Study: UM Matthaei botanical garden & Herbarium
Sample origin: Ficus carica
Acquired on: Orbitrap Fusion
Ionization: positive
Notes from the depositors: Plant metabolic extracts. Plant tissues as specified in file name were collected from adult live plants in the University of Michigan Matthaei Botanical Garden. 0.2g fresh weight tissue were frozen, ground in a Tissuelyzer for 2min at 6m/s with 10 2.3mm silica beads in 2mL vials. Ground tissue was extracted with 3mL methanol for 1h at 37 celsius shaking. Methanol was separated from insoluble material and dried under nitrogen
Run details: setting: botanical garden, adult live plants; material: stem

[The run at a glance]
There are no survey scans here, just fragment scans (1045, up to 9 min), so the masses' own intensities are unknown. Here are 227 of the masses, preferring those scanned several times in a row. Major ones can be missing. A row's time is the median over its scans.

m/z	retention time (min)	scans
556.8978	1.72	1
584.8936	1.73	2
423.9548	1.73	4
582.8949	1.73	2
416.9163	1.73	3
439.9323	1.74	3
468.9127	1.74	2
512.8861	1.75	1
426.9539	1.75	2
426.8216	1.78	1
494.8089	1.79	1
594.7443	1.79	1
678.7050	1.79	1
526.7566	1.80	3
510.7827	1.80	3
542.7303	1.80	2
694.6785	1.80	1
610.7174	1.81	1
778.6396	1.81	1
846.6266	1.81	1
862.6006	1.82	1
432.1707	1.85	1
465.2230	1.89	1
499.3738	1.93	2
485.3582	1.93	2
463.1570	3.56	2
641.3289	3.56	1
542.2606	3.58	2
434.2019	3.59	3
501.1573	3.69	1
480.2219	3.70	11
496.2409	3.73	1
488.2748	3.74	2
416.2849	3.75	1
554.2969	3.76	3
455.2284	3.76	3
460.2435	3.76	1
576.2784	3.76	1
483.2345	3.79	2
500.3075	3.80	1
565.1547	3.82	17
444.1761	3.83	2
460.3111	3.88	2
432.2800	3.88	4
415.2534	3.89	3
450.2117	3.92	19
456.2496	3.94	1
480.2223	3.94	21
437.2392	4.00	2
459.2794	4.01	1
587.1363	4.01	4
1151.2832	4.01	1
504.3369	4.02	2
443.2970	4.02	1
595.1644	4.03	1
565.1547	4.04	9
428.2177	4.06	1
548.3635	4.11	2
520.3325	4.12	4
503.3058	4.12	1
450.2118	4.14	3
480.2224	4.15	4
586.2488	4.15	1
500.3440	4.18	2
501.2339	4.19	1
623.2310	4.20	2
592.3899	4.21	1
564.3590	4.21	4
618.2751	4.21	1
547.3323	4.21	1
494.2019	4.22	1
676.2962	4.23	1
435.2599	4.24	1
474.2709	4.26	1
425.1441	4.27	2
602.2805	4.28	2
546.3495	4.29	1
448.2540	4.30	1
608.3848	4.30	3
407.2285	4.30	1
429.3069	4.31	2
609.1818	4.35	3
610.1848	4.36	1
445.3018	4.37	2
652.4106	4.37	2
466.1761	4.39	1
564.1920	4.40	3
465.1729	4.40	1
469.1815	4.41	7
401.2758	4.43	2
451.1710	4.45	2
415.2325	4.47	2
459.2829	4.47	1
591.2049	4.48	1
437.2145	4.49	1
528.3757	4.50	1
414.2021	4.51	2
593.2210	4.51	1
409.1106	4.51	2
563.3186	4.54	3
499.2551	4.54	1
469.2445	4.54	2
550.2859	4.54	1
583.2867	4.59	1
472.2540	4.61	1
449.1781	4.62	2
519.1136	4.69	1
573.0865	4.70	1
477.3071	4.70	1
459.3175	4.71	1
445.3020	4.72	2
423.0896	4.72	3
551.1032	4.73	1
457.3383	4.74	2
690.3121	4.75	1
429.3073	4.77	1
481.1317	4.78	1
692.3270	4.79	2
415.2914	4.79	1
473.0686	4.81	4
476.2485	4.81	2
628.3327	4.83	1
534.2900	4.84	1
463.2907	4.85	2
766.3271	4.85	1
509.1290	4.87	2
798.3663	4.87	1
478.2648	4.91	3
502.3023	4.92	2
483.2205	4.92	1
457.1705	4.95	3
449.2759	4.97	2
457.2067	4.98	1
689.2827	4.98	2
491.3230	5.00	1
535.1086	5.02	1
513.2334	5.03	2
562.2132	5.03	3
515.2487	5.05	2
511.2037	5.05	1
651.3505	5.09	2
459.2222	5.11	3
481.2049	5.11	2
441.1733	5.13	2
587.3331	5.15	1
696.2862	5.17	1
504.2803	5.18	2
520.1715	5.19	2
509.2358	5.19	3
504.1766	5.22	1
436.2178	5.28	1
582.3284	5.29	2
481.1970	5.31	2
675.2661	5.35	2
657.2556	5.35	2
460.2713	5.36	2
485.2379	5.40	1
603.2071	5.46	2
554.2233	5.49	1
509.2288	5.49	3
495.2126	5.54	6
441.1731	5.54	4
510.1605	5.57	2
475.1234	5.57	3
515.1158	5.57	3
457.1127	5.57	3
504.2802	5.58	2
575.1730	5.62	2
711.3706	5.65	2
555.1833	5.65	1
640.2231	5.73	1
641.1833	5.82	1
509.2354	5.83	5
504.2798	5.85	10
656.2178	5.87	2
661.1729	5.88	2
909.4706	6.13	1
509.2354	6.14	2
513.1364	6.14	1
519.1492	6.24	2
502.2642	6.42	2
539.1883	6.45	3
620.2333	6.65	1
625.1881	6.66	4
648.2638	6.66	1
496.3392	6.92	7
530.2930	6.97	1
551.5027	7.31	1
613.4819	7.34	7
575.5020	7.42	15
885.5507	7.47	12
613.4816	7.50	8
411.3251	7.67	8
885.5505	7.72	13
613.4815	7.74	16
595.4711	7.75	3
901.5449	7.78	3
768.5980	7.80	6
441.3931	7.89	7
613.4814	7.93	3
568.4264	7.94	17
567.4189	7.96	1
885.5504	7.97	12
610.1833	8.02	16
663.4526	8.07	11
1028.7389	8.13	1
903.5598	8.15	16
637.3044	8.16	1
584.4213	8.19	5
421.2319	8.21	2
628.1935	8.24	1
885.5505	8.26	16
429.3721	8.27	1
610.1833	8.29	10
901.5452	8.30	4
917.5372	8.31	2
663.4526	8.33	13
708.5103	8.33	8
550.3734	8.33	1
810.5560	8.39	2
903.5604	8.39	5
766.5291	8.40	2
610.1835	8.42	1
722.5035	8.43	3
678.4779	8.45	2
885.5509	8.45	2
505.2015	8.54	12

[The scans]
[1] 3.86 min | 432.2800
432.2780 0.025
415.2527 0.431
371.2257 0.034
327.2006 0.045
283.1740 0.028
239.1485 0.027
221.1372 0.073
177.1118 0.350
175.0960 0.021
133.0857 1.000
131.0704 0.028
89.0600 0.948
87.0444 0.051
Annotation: [M+NH4]+ of C18H38O10, probably Nonaethylene glycol, OCCOCCOCCOCCOCCOCCOCCOCCOCCO. Likely class: Organooxygen compounds.
Assigned peaks:
87.0444 = C4H7O2+
89.0600 = C4H9O2+ from *CCOCCO
133.0857 = C6H13O3+ from *CCOCCOCCO
177.1118 = C8H17O4+ from *CCOCCOCCOCCO
327.2006 = C14H31O8+ from *OCCOCCOCCOCCOCCOCCOCCO
415.2527 = C18H39O10+ (NH3 lost)
432.2780 = C18H42NO10+ precursor
Candidates for C18H38O10 [M+NH4]+, with the chance of each:
Nonaethylene glycol, OCCOCCOCCOCCOCCOCCOCCOCCOCCO (88%)
not listed (12%)

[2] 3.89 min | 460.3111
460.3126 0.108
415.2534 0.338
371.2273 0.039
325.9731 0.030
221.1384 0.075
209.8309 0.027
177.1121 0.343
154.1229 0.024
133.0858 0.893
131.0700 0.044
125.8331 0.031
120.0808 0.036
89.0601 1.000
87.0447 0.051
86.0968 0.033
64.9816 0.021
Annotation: Tentatively PEG-10EO, CCOCCOCCOCCOCCOCCOCCOCCOCCOCCO (C20H42O10, [M+NH4]+). Likely class: Organooxygen compounds.
Assigned peaks:
87.0447 = C4H7O2+
89.0601 = C4H9O2+
131.0700 = C6H11O3+
133.0858 = C6H13O3+
177.1121 = C8H17O4+
221.1384 = C10H21O5+
415.2534 = C18H39O10+ (C2H7N lost)
460.3126 = C20H46NO10+ precursor
Candidates for C20H42O10 [M+NH4]+, with the chance of each:
PEG-10EO, CCOCCOCCOCCOCCOCCOCCOCCOCCOCCO (54%)
not listed (46%)

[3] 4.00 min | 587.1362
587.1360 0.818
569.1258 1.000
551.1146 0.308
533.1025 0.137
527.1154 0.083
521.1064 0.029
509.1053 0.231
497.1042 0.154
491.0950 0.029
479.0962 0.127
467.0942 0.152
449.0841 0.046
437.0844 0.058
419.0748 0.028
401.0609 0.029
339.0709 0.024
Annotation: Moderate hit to Schaftoside, O=c1cc(-c2ccc(O)cc2)oc2c(C3OCC(O)C(O)C3O)c(O)c(C3OC(CO)C(O)C(O)C3O)c(O)c12; C26H28O14 as [M+Na]+. The formula is firmer than the structure. The spectrum does not separate it from Isoschaftoside (O=c1cc(-c2ccc(O)cc2)oc2c(C3OC(CO)C(O)C(O)C3O)c(O)c(C3OCC(O)C(O)C3O)c(O)c12). Compound class: Flavonoids.
Assigned peaks:
437.0844 = C21H18NaO9+
449.0841 = C22H18NaO9+
467.0942 = C22H20NaO10+
497.1042 = C23H22NaO11+ (C3H6O3 lost)
509.1053 = C24H22NaO11+ (C2H6O3 lost)
527.1154 = C24H24NaO12+ (C2H4O2 lost)
569.1258 = C26H26NaO13+ (H2O lost)
587.1360 = C26H28NaO14+ precursor

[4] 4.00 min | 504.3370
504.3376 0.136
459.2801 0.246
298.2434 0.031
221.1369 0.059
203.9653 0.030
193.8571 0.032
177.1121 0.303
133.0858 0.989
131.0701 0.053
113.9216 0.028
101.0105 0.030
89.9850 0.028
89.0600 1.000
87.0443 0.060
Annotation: Tentatively CCOCCOCCOCCOCCOCCOCCOCCOCCOCCOCCO (C22H46O11, [M+NH4]+). Likely class: Organooxygen compounds.
Assigned peaks:
87.0443 = C4H7O2+
89.0600 = C4H9O2+
131.0701 = C6H11O3+
133.0858 = C6H13O3+
177.1121 = C8H17O4+
459.2801 = C20H43O11+ (C2H7N lost)
504.3376 = C22H50NO11+ precursor
Candidates for C22H46O11 [M+NH4]+, with the chance of each:
CCOCCOCCOCCOCCOCCOCCOCCOCCOCCOCCO (64%)
OCCOCCOCCOCCOCCCCOCCOCCOCCOCCOCCO (3%)
not listed (33%)

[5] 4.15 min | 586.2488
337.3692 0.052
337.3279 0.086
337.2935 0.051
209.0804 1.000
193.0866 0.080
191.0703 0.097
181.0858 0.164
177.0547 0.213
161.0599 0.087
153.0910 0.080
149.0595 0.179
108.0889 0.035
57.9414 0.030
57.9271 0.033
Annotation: Tentatively Citrusin B, COc1cc(C(O)C(CO)Oc2c(OC)cc(C=CCO)cc2OC)ccc1OC1OC(CO)C(O)C(O)C1O or a related isomer (C27H36O13, [M+NH4]+).
Assigned peaks:
149.0595 = C9H9O2+
153.0910 = C9H13O2+
161.0599 = C10H9O2+
177.0547 = C10H9O3+
181.0858 = C10H13O3+
191.0703 = C11H11O3+
193.0866 = C11H13O3+
209.0804 = C11H13O4+
Candidates for C27H36O13 [M+NH4]+, with the chance of each:
Citrusin B, COc1cc(C(O)C(CO)Oc2c(OC)cc(C=CCO)cc2OC)ccc1OC1OC(CO)C(O)C(O)C1O (30%)
Guaiacylglycerol beta-sinapyl ether 7-O-glucoside, COc1cc(C(OC2OC(CO)C(O)C(O)C2O)C(CO)Oc2c(OC)cc(C=CCO)cc2OC)ccc1O (11%)
COc1cc(C(O)C(CO)Oc2c(OC)cc(C=CCOC3OC(CO)C(O)C(O)C3O)cc2OC)ccc1O (3%)
not listed (56%)

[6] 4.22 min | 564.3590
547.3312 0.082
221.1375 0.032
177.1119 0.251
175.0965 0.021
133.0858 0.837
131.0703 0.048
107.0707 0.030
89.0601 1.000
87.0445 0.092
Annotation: Neutral formula C24H50O13 ([M+NH4]+); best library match dodecaethylene glycol, SMILES OCCOCCOCCOCCOCCOCCOCCOCCOCCOCCOCCOCCO. Class: Organic oxygen compounds / Organooxygen compounds.
Assigned peaks:
87.0445 = C4H7O2+
89.0601 = C4H9O2+ from *CCOCCO
131.0703 = C6H11O3+
133.0858 = C6H13O3+ from *CCOCCOCCO
175.0965 = C8H15O4+
177.1119 = C8H17O4+ from *CCOCCOCCOCCO
221.1375 = C10H21O5+ from *CCOCCOCCOCCOCCO
547.3312 = C24H51O13+ (NH3 lost)

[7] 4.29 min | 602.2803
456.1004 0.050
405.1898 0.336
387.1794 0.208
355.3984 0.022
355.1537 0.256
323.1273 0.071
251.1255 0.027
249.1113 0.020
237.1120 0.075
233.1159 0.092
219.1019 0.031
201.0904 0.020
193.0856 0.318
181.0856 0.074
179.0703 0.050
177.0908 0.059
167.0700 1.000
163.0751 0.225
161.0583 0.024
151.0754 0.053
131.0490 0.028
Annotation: Tentatively COc1cc(CC(CO)C(COC2OC(CO)C(O)C(O)C2O)Cc2cc(OC)c(O)c(OC)c2)cc(OC)c1O or a related isomer (C28H40O13, [M+NH4]+). Likely class: Lignan glycosides.
Assigned peaks:
151.0754 = C9H11O2+
163.0751 = C10H11O2+
167.0700 = C9H11O3+
177.0908 = C11H13O2+
179.0703 = C10H11O3+
181.0856 = C10H13O3+
193.0856 = C11H13O3+
237.1120 = C13H17O4+
323.1273 = C20H19O4+
405.1898 = C22H29O7+
Candidates for C28H40O13 [M+NH4]+, with the chance of each:
COc1cc(CC(CO)C(COC2OC(CO)C(O)C(O)C2O)Cc2cc(OC)c(O)c(OC)c2)cc(OC)c1O (23%)
COCC(Cc1cc(OC)c(O)c(OC)c1)C(COC1OC(CO)C(O)C(O)C1O)Cc1cc(O)c(O)c(OC)c1 (4%)
COc1cc(CC(CO)C(CO)Cc2cc(OC)c(OC3OC(CO)C(O)C(O)C3O)c(OC)c2)cc(OC)c1O (3%)
not listed (70%)

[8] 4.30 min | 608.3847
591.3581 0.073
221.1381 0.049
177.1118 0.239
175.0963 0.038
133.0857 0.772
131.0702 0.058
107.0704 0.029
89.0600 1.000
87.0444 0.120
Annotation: Level 3: C26H54O14 | [M+NH4]+ | HO-PEG13-OH or isomer | OCCOCCOCCOCCOCCOCCOCCOCCOCCOCCOCCOCCOCCO.
Assigned peaks:
87.0444 = C4H7O2+
89.0600 = C4H9O2+
133.0857 = C6H13O3+
177.1118 = C8H17O4+
221.1381 = C10H21O5+

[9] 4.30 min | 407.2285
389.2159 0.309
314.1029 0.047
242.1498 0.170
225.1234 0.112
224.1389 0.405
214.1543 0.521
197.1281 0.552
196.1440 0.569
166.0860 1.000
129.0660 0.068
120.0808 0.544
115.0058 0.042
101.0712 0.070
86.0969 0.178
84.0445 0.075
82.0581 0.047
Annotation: Tentatively Gln-Ile-Phe, CCC(C)C(NC(=O)C(N)CCC(N)=O)C(=O)NC(Cc1ccccc1)C(=O)O or a related isomer (C20H30N4O5, [M+H]+). Likely class: Polypeptides.
Assigned peaks:
84.0445 = C4H6NO+
86.0969 = C5H12N+
101.0712 = C4H9N2O+
120.0808 = C8H10N+
129.0660 = C5H9N2O2+
166.0860 = C9H12NO2+
196.1440 = C10H18N3O+
197.1281 = C10H17N2O2+
214.1543 = C10H20N3O2+
224.1389 = C11H18N3O2+
225.1234 = C11H17N2O3+
242.1498 = C11H20N3O3+
Candidates for C20H30N4O5 [M+H]+, with the chance of each:
Gln-Ile-Phe, CCC(C)C(NC(=O)C(N)CCC(N)=O)C(=O)NC(Cc1ccccc1)C(=O)O (25%)
Gln-Leu-Phe, CC(C)CC(NC(=O)C(N)CCC(N)=O)C(=O)NC(Cc1ccccc1)C(=O)O (8%)
not listed (67%)

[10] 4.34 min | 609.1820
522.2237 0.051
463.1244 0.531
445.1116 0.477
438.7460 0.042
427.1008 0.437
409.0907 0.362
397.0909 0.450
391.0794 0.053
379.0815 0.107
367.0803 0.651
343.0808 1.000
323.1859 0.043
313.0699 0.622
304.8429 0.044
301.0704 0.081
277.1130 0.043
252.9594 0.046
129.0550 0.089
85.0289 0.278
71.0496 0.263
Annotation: Tentatively COc1cc(-c2cc(=O)c3c(O)c(C4OC(CO)C(O)C(O)C4OC4OC(C)C(O)C(O)C4O)c(O)cc3o2)ccc1O or a related isomer (C28H32O15, [M+H]+). Likely class: Flavonoids.
Assigned peaks:
71.0496 = C4H7O+
85.0289 = C4H5O2+
129.0550 = C6H9O3+
301.0704 = C16H13O6+
313.0699 = C17H13O6+
323.1859 = C18H27O5+
343.0808 = C18H15O7+
367.0803 = C20H15O7+
397.0909 = C21H17O8+
427.1008 = C22H19O9+
445.1116 = C22H21O10+
463.1244 = C22H23O11+
Candidates for C28H32O15 [M+H]+, with the chance of each:
COc1cc(-c2cc(=O)c3c(O)c(C4OC(CO)C(O)C(O)C4OC4OC(C)C(O)C(O)C4O)c(O)cc3o2)ccc1O (8%)
COc1ccc(-c2cc(=O)c3c(O)c(C4OC(CO)C(O)C(O)C4OC4OC(C)C(O)C(O)C4O)c(O)cc3o2)cc1O (in silico) (5%)
COc1cc2oc(-c3ccc(O)c(O)c3)cc(=O)c2c(O)c1C1OC(CO)C(O)C(O)C1OC1OC(C)C(O)C(O)C1O (3%)
not listed (84%)

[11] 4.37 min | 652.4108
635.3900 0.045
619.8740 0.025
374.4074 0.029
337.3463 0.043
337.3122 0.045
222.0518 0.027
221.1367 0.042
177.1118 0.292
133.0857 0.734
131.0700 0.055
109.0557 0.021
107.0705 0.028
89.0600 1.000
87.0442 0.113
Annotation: Tentative: HO-PEG14-OH (C28H58O15, [M+NH4]+), O(CCOCCOCCO)CCOCCOCCOCCOCCOCCOCCOCCOCCOCCOCCO, or a close isomer.
Assigned peaks:
87.0442 = C4H7O2+
89.0600 = C4H9O2+
131.0700 = C6H11O3+
133.0857 = C6H13O3+
177.1118 = C8H17O4+

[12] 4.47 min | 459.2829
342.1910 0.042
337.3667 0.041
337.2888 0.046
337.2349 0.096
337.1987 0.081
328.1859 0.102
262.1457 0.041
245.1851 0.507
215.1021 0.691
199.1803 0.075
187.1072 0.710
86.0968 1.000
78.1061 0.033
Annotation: Tentatively CCC(C)C(N)C(=O)NC(CC(C)C)C(=O)NC(CC(=O)O)C(=O)NC(C(=O)O)C(C)C or a related isomer (C21H38N4O7, [M+H]+). Likely class: Polypeptides.
Assigned peaks:
86.0968 = C5H12N+
187.1072 = C8H15N2O3+
199.1803 = C11H23N2O+
215.1021 = C9H15N2O4+
245.1851 = C12H25N2O3+
328.1859 = C15H26N3O5+
337.2349 = C15H33N2O6+
342.1910 = C17H28NO6+

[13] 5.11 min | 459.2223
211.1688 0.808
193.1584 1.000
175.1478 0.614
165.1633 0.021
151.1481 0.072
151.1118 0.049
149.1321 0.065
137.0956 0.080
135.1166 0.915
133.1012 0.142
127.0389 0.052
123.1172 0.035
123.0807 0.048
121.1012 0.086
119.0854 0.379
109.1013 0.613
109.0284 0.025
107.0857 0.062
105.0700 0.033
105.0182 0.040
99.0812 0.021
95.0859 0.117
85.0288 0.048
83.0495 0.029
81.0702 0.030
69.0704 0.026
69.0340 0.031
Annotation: Tentatively CC1=CC(=O)CC(C)(C)C1CCC(C)OC1OC(COC(=O)CC(=O)O)C(O)C(O)C1O or a related isomer (C22H34O10, [M+H]+). Likely class: Fatty Acyls.
Assigned peaks:
85.0288 = C4H5O2+
95.0859 = C7H11+
105.0182 = C3H5O4+
107.0857 = C8H11+
109.1013 = C8H13+
119.0854 = C9H11+
121.1012 = C9H13+
123.0807 = C8H11O+
127.0389 = C6H7O3+
133.1012 = C10H13+
135.1166 = C10H15+
137.0956 = C9H13O+
149.1321 = C11H17+
151.1118 = C10H15O+
151.1481 = C11H19+
175.1478 = C13H19+
193.1584 = C13H21O+
211.1688 = C13H23O2+

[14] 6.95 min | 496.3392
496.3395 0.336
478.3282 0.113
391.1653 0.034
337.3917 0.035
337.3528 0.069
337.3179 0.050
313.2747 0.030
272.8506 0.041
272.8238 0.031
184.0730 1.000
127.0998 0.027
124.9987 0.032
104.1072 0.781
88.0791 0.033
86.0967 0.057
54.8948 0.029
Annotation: Level 3: LPC 16:0 | C24H50NO7P | [M+H]+. The spectrum gives chain length, not branching or attachment site.
Assigned peaks:
86.0967 = C5H12N+
104.1072 = C5H14NO+
184.0730 = C5H15NO4P+
478.3282 = C24H49NO6P+ (H2O lost)
496.3395 = C24H51NO7P+ precursor

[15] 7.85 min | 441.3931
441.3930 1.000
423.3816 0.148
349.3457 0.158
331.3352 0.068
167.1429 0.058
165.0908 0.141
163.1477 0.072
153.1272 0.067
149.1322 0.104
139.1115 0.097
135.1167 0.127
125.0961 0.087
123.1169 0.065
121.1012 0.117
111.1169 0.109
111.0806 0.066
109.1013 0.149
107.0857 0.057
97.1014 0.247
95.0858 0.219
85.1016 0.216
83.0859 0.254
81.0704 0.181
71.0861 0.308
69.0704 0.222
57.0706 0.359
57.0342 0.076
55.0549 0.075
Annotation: A weak lead: MG 24:1, C27H52O4, [M+H]+.
Assigned peaks:
55.0549 = C4H7+
57.0342 = C3H5O+
57.0706 = C4H9+
69.0704 = C5H9+
71.0861 = C5H11+
81.0704 = C6H9+
83.0859 = C6H11+
85.1016 = C6H13+
95.0858 = C7H11+
97.1014 = C7H13+
107.0857 = C8H11+
109.1013 = C8H13+
111.0806 = C7H11O+
111.1169 = C8H15+
121.1012 = C9H13+
123.1169 = C9H15+
125.0961 = C8H13O+
135.1167 = C10H15+
139.1115 = C9H15O+
149.1322 = C11H17+
153.1272 = C10H17O+
163.1477 = C12H19+
165.0908 = C10H13O2+
167.1429 = C11H19O+
331.3352 = C24H43+
349.3457 = C24H45O+ (C3H8O3 lost)
423.3816 = C27H51O3+ (H2O lost)
441.3930 = C27H53O4+ precursor

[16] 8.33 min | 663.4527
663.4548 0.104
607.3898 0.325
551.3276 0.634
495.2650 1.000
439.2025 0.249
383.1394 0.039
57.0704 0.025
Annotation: Tris(2,4-di-tert-butylphenyl)phosphate, C42H63O4P, [M+H]+, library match (level 2). SMILES CC(C)(C)c1ccc(OP(=O)(Oc2ccc(C(C)(C)C)cc2C(C)(C)C)Oc2ccc(C(C)(C)C)cc2C(C)(C)C)c(C(C)(C)C)c1. Belongs to Organic acids and derivatives / Organic phosphoric acids and derivatives.
Assigned peaks:
383.1394 = C22H24O4P+
439.2025 = C26H32O4P+
495.2650 = C30H40O4P+
551.3276 = C34H48O4P+
607.3898 = C38H56O4P+ (C4H8 lost)
663.4548 = C42H64O4P+ precursor

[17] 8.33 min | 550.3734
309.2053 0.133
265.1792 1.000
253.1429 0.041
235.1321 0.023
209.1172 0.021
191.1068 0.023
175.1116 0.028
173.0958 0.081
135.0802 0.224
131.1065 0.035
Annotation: Tentatively CCCCOCCOCC(O)COc1ccc(C(C)(C)c2ccc(OCC(O)COCCCC)cc2)cc1 (C31H48O7, [M+NH4]+). Likely class: Benzene and substituted derivatives.
Assigned peaks:
135.0802 = C9H11O+
173.0958 = C12H13O+
253.1429 = C14H21O4+
265.1792 = C16H25O3+
309.2053 = C18H29O4+
Candidates for C31H48O7 [M+NH4]+, with the chance of each:
CCCCOCCOCC(O)COc1ccc(C(C)(C)c2ccc(OCC(O)COCCCC)cc2)cc1 (65%)
CC(C)COCCOCC(O)COc1ccc(C(C)(C)c2ccc(OCC(O)COCC(C)C)cc2)cc1 (in silico) (3%)
not listed (32%)

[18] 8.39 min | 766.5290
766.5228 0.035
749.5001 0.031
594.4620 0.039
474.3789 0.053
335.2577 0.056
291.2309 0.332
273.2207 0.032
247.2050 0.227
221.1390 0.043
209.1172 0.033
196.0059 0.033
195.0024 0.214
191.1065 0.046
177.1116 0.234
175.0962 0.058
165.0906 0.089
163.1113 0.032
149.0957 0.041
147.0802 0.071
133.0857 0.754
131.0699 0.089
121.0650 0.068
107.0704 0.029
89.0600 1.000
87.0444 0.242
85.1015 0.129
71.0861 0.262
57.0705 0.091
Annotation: Tentatively CCCCCCCCCc1ccc(OCCOCCOCCOCCOCCOCCOCCOCCOCCOCCOCCOCCO)cc1 or a related isomer (C39H72O13, [M+NH4]+).
Assigned peaks:
57.0705 = C4H9+
71.0861 = C5H11+
85.1015 = C6H13+
87.0444 = C4H7O2+
89.0600 = C4H9O2+
121.0650 = C8H9O+
131.0699 = C6H11O3+
133.0857 = C6H13O3+
147.0802 = C10H11O+
149.0957 = C10H13O+
165.0906 = C10H13O2+
175.0962 = C8H15O4+
177.1116 = C8H17O4+
191.1065 = C12H15O2+
221.1390 = C10H21O5+
247.2050 = C17H27O+
291.2309 = C19H31O2+
335.2577 = C21H35O3+
474.3789 = C26H52NO6+
766.5228 = C39H76NO13+ precursor
Candidates for C39H72O13 [M+NH4]+, with the chance of each:
CCCCCCCCCc1ccc(OCCOCCOCCOCCOCCOCCOCCOCCOCCOCCOCCOCCO)cc1 (33%)
CCCCCCC(C)(C)c1ccc(OCCOCCOCCOCCOCCOCCOCCOCCOCCOCCOCCOCCO)cc1 (4%)
not listed (63%)

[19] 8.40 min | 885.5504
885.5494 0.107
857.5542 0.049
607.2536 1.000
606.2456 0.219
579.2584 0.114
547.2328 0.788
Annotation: Tentatively Pheophytin-b, C=Cc1c(C)c2cc3nc(c4c5[nH]c(cc6nc(cc1[nH]2)C(C=O)=C6CC)c(C)c5C(=O)C4C(=O)OC)C(CCC(=O)OCC=C(C)CCCC(C)CCCC(C)CCCC(C)C)C3C or a related isomer (C55H72N4O6, [M+H]+). Likely class: Tetrapyrroles and derivatives.
Assigned peaks:
547.2328 = C33H31N4O4+
579.2584 = C34H35N4O5+
606.2456 = C35H34N4O6+•
607.2536 = C35H35N4O6+
857.5542 = C54H73N4O5+ (CO lost)
885.5494 = C55H73N4O6+ precursor

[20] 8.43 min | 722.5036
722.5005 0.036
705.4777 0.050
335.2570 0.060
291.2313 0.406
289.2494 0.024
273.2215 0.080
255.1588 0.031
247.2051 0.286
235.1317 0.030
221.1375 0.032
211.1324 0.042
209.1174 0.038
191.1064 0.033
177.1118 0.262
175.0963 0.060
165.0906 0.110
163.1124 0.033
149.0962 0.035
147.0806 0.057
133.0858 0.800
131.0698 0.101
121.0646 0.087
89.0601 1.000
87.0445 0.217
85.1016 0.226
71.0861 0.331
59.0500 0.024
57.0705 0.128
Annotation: Tentatively CCCCCCCCCc1ccc(OCCOCCOCCOCCOCCOCCOCCOCCOCCOCCOCCO)cc1 or a related isomer (C37H68O12, [M+NH4]+). Likely class: Phenol ethers.
Assigned peaks:
57.0705 = C4H9+
71.0861 = C5H11+
85.1016 = C6H13+
87.0445 = C4H7O2+
89.0601 = C4H9O2+
121.0646 = C8H9O+
131.0698 = C6H11O3+
133.0858 = C6H13O3+
147.0806 = C10H11O+
165.0906 = C10H13O2+
175.0963 = C8H15O4+
177.1118 = C8H17O4+
211.1324 = C12H19O3+
247.2051 = C17H27O+
273.2215 = C19H29O+
291.2313 = C19H31O2+
335.2570 = C21H35O3+
705.4777 = C37H69O12+ (NH3 lost)
722.5005 = C37H72NO12+ precursor
Candidates for C37H68O12 [M+NH4]+, with the chance of each:
CCCCCCCCCc1ccc(OCCOCCOCCOCCOCCOCCOCCOCCOCCOCCOCCO)cc1 (37%)
CCCCCCC(C)(C)c1ccc(OCCOCCOCCOCCOCCOCCOCCOCCOCCOCCOCCO)cc1 (11%)
CCC(C)CCC(CC)c1ccc(OCCOCCOCCOCCOCCOCCOCCOCCOCCOCCOCCO)cc1 (6%)
not listed (46%)

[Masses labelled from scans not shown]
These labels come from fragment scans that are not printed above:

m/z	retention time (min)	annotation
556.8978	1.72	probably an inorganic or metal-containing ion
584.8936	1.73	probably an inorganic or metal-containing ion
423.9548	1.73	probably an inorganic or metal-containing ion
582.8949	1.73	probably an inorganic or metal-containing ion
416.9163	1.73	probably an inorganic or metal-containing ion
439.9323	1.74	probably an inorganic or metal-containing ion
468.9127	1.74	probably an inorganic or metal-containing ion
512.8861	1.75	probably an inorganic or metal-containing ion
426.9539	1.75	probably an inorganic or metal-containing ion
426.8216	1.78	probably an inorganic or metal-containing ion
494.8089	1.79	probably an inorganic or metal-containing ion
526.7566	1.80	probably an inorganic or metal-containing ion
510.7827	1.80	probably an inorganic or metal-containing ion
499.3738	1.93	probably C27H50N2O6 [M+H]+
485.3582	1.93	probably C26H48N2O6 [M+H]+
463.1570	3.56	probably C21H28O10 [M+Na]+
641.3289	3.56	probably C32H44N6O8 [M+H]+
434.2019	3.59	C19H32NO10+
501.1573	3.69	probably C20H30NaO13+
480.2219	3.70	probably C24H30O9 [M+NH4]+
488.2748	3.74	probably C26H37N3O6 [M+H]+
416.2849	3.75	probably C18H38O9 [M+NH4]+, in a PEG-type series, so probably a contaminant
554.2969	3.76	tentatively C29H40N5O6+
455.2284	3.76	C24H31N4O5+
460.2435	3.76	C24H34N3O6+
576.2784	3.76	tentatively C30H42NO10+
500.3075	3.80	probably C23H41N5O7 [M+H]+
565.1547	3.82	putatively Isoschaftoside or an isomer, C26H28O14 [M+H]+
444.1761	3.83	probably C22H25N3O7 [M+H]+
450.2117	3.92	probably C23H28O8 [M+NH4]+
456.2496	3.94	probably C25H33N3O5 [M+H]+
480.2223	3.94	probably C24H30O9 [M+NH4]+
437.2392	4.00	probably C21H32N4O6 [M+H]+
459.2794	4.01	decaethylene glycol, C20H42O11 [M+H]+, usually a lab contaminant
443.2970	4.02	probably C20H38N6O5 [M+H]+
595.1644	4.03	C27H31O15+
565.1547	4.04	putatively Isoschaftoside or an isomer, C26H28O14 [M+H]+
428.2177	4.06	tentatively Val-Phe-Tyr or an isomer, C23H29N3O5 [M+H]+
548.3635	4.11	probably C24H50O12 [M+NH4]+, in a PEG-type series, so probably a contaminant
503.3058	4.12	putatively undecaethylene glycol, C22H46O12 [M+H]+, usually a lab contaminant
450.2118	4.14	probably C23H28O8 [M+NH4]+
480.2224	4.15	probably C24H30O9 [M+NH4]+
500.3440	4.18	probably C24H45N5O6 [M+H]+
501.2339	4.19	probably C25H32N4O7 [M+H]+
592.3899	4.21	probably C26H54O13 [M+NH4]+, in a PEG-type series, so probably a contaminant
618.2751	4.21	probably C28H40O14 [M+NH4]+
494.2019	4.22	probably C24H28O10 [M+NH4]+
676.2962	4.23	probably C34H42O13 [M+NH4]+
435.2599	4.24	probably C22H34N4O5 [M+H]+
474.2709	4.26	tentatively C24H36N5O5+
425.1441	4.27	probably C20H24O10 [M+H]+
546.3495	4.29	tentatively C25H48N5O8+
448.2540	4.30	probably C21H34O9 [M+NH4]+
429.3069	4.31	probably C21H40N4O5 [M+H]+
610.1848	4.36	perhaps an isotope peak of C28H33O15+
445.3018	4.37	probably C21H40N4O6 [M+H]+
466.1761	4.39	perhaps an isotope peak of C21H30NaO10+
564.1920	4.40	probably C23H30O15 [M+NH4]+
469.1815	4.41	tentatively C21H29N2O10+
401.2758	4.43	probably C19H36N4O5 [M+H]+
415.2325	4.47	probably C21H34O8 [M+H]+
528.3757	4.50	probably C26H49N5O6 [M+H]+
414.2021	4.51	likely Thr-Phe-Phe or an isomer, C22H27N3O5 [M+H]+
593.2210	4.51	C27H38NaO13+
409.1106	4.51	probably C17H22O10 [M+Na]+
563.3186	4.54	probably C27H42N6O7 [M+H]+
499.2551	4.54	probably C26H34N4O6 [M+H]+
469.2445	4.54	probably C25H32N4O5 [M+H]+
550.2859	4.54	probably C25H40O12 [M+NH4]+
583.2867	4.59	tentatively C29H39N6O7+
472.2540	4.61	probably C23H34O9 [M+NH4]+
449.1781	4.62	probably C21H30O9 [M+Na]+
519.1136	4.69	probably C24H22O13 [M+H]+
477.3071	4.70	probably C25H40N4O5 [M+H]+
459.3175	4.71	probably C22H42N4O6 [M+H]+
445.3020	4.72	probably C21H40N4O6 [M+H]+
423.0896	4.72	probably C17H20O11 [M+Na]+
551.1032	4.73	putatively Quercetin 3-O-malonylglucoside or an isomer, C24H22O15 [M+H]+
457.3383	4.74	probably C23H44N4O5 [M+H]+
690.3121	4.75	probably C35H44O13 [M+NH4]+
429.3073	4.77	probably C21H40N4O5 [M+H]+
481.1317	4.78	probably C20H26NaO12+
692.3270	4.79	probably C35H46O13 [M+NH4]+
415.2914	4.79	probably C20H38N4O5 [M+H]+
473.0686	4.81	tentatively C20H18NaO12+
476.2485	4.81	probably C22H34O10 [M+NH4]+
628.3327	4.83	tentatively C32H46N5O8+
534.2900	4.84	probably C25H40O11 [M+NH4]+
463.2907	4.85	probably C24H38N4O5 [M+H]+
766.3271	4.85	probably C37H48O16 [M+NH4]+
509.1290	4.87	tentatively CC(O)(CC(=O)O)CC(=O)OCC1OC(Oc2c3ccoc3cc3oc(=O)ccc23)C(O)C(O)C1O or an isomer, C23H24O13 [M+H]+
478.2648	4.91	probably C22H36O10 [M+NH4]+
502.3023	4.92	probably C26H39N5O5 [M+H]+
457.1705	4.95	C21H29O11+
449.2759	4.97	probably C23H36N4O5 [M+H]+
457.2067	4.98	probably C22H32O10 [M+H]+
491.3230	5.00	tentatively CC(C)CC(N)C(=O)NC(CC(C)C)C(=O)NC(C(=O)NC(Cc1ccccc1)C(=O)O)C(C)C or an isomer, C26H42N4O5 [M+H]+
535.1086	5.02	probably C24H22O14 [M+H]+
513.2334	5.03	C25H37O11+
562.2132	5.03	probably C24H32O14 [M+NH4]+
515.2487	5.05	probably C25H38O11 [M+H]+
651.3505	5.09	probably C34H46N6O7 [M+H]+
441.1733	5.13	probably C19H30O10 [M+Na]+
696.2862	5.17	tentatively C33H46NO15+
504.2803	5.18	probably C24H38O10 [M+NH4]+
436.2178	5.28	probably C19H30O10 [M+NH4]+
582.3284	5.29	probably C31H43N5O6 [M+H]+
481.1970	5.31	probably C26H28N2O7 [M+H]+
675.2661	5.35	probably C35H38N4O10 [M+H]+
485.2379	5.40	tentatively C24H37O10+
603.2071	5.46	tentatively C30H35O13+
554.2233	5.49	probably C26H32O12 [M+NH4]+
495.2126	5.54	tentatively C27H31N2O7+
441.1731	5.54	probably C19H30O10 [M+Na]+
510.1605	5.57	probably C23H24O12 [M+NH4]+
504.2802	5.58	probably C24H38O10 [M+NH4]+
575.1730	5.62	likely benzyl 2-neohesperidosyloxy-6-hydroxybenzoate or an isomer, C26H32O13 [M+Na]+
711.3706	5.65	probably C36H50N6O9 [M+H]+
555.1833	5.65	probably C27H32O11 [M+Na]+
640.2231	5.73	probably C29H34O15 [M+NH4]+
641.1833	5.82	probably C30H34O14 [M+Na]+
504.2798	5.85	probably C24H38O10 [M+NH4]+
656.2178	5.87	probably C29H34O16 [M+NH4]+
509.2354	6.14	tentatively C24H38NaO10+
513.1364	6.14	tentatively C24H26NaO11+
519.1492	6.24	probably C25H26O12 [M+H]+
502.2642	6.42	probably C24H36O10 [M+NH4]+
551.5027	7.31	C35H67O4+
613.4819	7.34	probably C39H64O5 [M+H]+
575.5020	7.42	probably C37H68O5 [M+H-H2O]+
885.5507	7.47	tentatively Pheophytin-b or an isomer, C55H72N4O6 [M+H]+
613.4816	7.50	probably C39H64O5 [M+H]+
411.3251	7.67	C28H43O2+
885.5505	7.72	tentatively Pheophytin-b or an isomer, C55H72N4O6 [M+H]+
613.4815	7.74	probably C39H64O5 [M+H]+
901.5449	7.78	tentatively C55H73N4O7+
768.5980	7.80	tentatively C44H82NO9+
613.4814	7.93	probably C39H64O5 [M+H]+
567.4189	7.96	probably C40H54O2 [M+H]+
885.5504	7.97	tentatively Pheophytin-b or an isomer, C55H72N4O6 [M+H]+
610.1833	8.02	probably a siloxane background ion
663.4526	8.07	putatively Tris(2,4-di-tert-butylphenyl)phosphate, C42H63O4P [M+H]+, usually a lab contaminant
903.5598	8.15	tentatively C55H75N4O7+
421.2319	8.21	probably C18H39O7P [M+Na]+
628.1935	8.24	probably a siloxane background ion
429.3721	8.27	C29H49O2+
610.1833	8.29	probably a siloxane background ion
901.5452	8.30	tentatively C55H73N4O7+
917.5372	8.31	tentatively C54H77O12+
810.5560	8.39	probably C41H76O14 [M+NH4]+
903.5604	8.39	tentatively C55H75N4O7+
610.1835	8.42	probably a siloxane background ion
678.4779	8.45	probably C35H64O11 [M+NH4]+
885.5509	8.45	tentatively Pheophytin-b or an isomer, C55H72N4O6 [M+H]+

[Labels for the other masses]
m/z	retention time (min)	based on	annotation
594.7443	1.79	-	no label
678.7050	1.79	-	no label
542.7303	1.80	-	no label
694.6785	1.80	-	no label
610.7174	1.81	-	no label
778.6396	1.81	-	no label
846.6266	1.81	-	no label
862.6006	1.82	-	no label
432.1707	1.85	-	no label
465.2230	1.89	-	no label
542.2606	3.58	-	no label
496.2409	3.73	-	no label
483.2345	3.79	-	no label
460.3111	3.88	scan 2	tentatively PEG-10EO, C20H42O10 [M+NH4]+, usually a lab contaminant
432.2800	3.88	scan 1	likely Nonaethylene glycol, C18H38O10 [M+NH4]+, usually a lab contaminant
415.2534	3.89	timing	probably [M+H]+ of the molecule that gives 432.2800 (likely Nonaethylene glycol), usually a lab contaminant
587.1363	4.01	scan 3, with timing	tentatively Schaftoside or an isomer, C26H28O14 [M+Na]+, though it may just be [M+Na]+ of the molecule that gives 565.1547 (putatively Isoschaftoside or an isomer)
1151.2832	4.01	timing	probably [2M+Na]+ of the molecule that gives 565.1547 (putatively Isoschaftoside or an isomer)
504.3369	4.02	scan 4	tentatively CCOCCOCCOCCOCCOCCOCCOCCOCCOCCOCCO, C22H46O11 [M+NH4]+, usually a lab contaminant
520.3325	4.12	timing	probably [M+NH4]+ of the molecule that gives 503.3058 (putatively undecaethylene glycol), usually a lab contaminant
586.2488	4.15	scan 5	tentatively Citrusin B or an isomer, C27H36O13 [M+NH4]+
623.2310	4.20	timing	probably [M+Na]+ of the molecule that gives 618.2751 (C28H40O14)
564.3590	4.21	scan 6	putatively dodecaethylene glycol, C24H50O13 [M+NH4]+, usually a lab contaminant
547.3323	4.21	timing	probably [M+H]+ of the molecule that gives 564.3590 (putatively dodecaethylene glycol), usually a lab contaminant
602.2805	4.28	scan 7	tentatively COc1cc(CC(CO)C(COC2OC(CO)C(O)C(O)C2O)Cc2cc(OC)c(O)c(OC)c2)cc(OC)c1O or an isomer, C28H40O13 [M+NH4]+
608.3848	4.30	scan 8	tentatively HO-PEG13-OH or an isomer, C26H54O14 [M+NH4]+, usually a lab contaminant
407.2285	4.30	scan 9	tentatively Gln-Ile-Phe or an isomer, C20H30N4O5 [M+H]+
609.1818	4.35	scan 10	tentatively COc1cc(-c2cc(=O)c3c(O)c(C4OC(CO)C(O)C(O)C4OC4OC(C)C(O)C(O)C4O)c(O)cc3o2)ccc1O or an isomer, C28H32O15 [M+H]+
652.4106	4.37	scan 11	tentatively HO-PEG14-OH or an isomer, C28H58O15 [M+NH4]+, usually a lab contaminant
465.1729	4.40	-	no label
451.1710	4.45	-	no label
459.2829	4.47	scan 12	tentatively CCC(C)C(N)C(=O)NC(CC(C)C)C(=O)NC(CC(=O)O)C(=O)NC(C(=O)O)C(C)C or an isomer, C21H38N4O7 [M+H]+
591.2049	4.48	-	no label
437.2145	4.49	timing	probably [M+Na]+ of the molecule that gives 415.2325 (C21H34O8)
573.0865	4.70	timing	probably [M+Na]+ of the molecule that gives 551.1032 (putatively Quercetin 3-O-malonylglucoside or an isomer)
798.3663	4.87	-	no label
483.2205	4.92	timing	probably [M+Na]+ of the molecule that gives 478.2648 (C22H36O10)
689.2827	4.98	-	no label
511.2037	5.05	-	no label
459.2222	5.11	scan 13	tentatively CC1=CC(=O)CC(C)(C)C1CCC(C)OC1OC(COC(=O)CC(=O)O)C(O)C(O)C1O or an isomer, C22H34O10 [M+H]+
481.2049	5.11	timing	probably [M+Na]+ of the molecule that gives 459.2222 (C22H34O10)
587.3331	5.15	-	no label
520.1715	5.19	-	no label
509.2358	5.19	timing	probably [M+Na]+ of the molecule that gives 504.2803 (C24H38O10)
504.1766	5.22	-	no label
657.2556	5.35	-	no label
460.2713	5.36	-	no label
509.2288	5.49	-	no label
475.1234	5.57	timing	probably [M+H-H2O]+ of the molecule that gives 510.1605 (C23H24O12)
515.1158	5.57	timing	probably [M+Na]+ of the molecule that gives 510.1605 (C23H24O12)
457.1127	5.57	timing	probably [M+H-2H2O]+ of the molecule that gives 510.1605 (C23H24O12)
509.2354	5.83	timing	probably [M+Na]+ of the molecule that gives 504.2798 (C24H38O10)
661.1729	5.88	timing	probably [M+Na]+ of the molecule that gives 656.2178 (C29H34O16)
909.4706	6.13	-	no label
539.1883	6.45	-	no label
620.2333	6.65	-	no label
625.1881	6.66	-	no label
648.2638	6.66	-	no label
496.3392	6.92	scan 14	LPC 16:0, C24H50NO7P [M+H]+
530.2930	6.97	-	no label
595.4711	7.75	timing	probably [M+H-H2O]+ of the molecule that gives 613.4815 (C39H64O5)
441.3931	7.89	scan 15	tentatively MG 24:1, C27H52O4 [M+H]+
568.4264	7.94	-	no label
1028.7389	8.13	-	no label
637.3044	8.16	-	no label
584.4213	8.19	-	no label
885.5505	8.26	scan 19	tentatively Pheophytin-b or an isomer, C55H72N4O6 [M+H]+
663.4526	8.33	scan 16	putatively Tris(2,4-di-tert-butylphenyl)phosphate, C42H63O4P [M+H]+, usually a lab contaminant
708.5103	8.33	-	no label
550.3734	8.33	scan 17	tentatively CCCCOCCOCC(O)COc1ccc(C(C)(C)c2ccc(OCC(O)COCCCC)cc2)cc1, C31H48O7 [M+NH4]+, usually a lab contaminant
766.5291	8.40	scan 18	tentatively CCCCCCCCCc1ccc(OCCOCCOCCOCCOCCOCCOCCOCCOCCOCCOCCOCCO)cc1 or an isomer, C39H72O13 [M+NH4]+, usually a lab contaminant
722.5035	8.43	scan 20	tentatively CCCCCCCCCc1ccc(OCCOCCOCCOCCOCCOCCOCCOCCOCCOCCOCCO)cc1 or an isomer, C37H68O12 [M+NH4]+, usually a lab contaminant
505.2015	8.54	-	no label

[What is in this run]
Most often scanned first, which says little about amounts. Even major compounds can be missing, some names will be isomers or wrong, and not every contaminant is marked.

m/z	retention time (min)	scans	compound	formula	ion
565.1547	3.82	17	putatively Isoschaftoside or an isomer	C26H28O14	[M+H]+
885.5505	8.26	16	tentatively Pheophytin-b or an isomer	C55H72N4O6	[M+H]+
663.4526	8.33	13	putatively Tris(2,4-di-tert-butylphenyl)phosphate, usually a lab contaminant	C42H63O4P	[M+H]+
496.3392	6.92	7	LPC 16:0	C24H50NO7P	[M+H]+
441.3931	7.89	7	tentatively MG 24:1	C27H52O4	[M+H]+
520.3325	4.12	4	putatively undecaethylene glycol, usually a lab contaminant	C22H46O12	probably [M+NH4]+
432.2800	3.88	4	likely Nonaethylene glycol, usually a lab contaminant	C18H38O10	[M+NH4]+
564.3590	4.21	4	putatively dodecaethylene glycol, usually a lab contaminant	C24H50O13	[M+NH4]+
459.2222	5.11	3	tentatively CC1=CC(=O)CC(C)(C)C1CCC(C)OC1OC(COC(=O)CC(=O)O)C(O)C(O)C1O or an isomer	C22H34O10	[M+H]+
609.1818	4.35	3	tentatively COc1cc(-c2cc(=O)c3c(O)c(C4OC(CO)C(O)C(O)C4OC4OC(C)C(O)C(O)C4O)c(O)cc3o2)ccc1O or an isomer	C28H32O15	[M+H]+
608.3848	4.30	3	tentatively HO-PEG13-OH or an isomer, usually a lab contaminant	C26H54O14	[M+NH4]+
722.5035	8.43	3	tentatively CCCCCCCCCc1ccc(OCCOCCOCCOCCOCCOCCOCCOCCOCCOCCOCCO)cc1 or an isomer, usually a lab contaminant	C37H68O12	[M+NH4]+
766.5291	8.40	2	tentatively CCCCCCCCCc1ccc(OCCOCCOCCOCCOCCOCCOCCOCCOCCOCCOCCOCCO)cc1 or an isomer, usually a lab contaminant	C39H72O13	[M+NH4]+
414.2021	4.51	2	likely Thr-Phe-Phe or an isomer	C22H27N3O5	[M+H]+
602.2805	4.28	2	tentatively COc1cc(CC(CO)C(COC2OC(CO)C(O)C(O)C2O)Cc2cc(OC)c(O)c(OC)c2)cc(OC)c1O or an isomer	C28H40O13	[M+NH4]+
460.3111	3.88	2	tentatively PEG-10EO, usually a lab contaminant	C20H42O10	[M+NH4]+
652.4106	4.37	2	tentatively HO-PEG14-OH or an isomer, usually a lab contaminant	C28H58O15	[M+NH4]+
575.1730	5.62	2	likely benzyl 2-neohesperidosyloxy-6-hydroxybenzoate or an isomer	C26H32O13	[M+Na]+
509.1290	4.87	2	tentatively CC(O)(CC(=O)O)CC(=O)OCC1OC(Oc2c3ccoc3cc3oc(=O)ccc23)C(O)C(O)C1O or an isomer	C23H24O13	[M+H]+
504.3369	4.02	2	tentatively CCOCCOCCOCCOCCOCCOCCOCCOCCOCCOCCO, usually a lab contaminant	C22H46O11	[M+NH4]+
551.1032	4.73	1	putatively Quercetin 3-O-malonylglucoside or an isomer	C24H22O15	[M+H]+
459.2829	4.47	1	tentatively CCC(C)C(N)C(=O)NC(CC(C)C)C(=O)NC(CC(=O)O)C(=O)NC(C(=O)O)C(C)C or an isomer	C21H38N4O7	[M+H]+
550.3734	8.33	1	tentatively CCCCOCCOCC(O)COc1ccc(C(C)(C)c2ccc(OCC(O)COCCCC)cc2)cc1, usually a lab contaminant	C31H48O7	[M+NH4]+
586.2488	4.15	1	tentatively Citrusin B or an isomer	C27H36O13	[M+NH4]+
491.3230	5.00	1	tentatively CC(C)CC(N)C(=O)NC(CC(C)C)C(=O)NC(C(=O)NC(Cc1ccccc1)C(=O)O)C(C)C or an isomer	C26H42N4O5	[M+H]+
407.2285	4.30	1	tentatively Gln-Ile-Phe or an isomer	C20H30N4O5	[M+H]+
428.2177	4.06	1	tentatively Val-Phe-Tyr or an isomer	C23H29N3O5	[M+H]+
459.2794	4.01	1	decaethylene glycol, usually a lab contaminant	C20H42O11	[M+H]+